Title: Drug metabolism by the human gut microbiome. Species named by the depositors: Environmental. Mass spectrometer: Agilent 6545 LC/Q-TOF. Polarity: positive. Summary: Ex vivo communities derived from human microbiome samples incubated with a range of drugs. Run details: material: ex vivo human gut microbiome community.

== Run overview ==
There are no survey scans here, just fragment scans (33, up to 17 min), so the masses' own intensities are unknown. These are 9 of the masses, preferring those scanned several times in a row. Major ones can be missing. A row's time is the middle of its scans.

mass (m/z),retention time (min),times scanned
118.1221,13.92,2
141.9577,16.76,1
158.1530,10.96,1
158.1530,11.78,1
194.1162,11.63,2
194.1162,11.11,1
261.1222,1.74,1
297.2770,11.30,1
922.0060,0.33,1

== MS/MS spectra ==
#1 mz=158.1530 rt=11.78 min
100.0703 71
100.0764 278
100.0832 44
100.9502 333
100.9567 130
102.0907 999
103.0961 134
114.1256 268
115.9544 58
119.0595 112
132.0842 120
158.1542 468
Mass differences fit C4H8 to 102.0907. Likely formula C9H19NO ([M+H]+, ion C9H20NO+). This scan alone may not settle the call.
Possible structures for C9H19NO [M+H]+ (probability): N-(2-methylpropyl)pentanamide, CCCCC(=O)NCC(C)C, p=0.05; N,N-dibutylformamide, CCCCN(C=O)CCCC, p=0.03; 3-methyl-N-(2-methylpropyl)butanamide, CC(C)CNC(=O)CC(C)C, p=0.03; other, p=0.89

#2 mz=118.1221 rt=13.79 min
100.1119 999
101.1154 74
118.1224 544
Mass differences fit H2O to 100.1119. [M+H]+ of C6H15NO; best candidate, uncertain: N,N-Diethylethanolamine, CCN(CC)CCO.
Possible structures for C6H15NO [M+H]+ (probability): N,N-Diethylethanolamine, CCN(CC)CCO, p=0.64; other, p=0.36

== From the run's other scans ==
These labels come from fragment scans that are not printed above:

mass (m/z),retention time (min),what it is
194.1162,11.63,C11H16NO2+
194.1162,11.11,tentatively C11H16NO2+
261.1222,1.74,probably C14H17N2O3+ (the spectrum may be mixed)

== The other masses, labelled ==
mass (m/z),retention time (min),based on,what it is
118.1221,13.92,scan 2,"tentatively N,N-Diethylethanolamine, C6H15NO [M+H]+, usually a lab contaminant"
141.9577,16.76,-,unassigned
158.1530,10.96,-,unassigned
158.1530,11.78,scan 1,probably C9H19NO [M+H]+
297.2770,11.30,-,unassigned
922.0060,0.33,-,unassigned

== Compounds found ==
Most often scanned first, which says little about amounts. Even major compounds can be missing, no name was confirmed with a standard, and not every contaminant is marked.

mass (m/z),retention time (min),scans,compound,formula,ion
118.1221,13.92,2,"tentatively N,N-Diethylethanolamine, usually a lab contaminant",C6H15NO,[M+H]+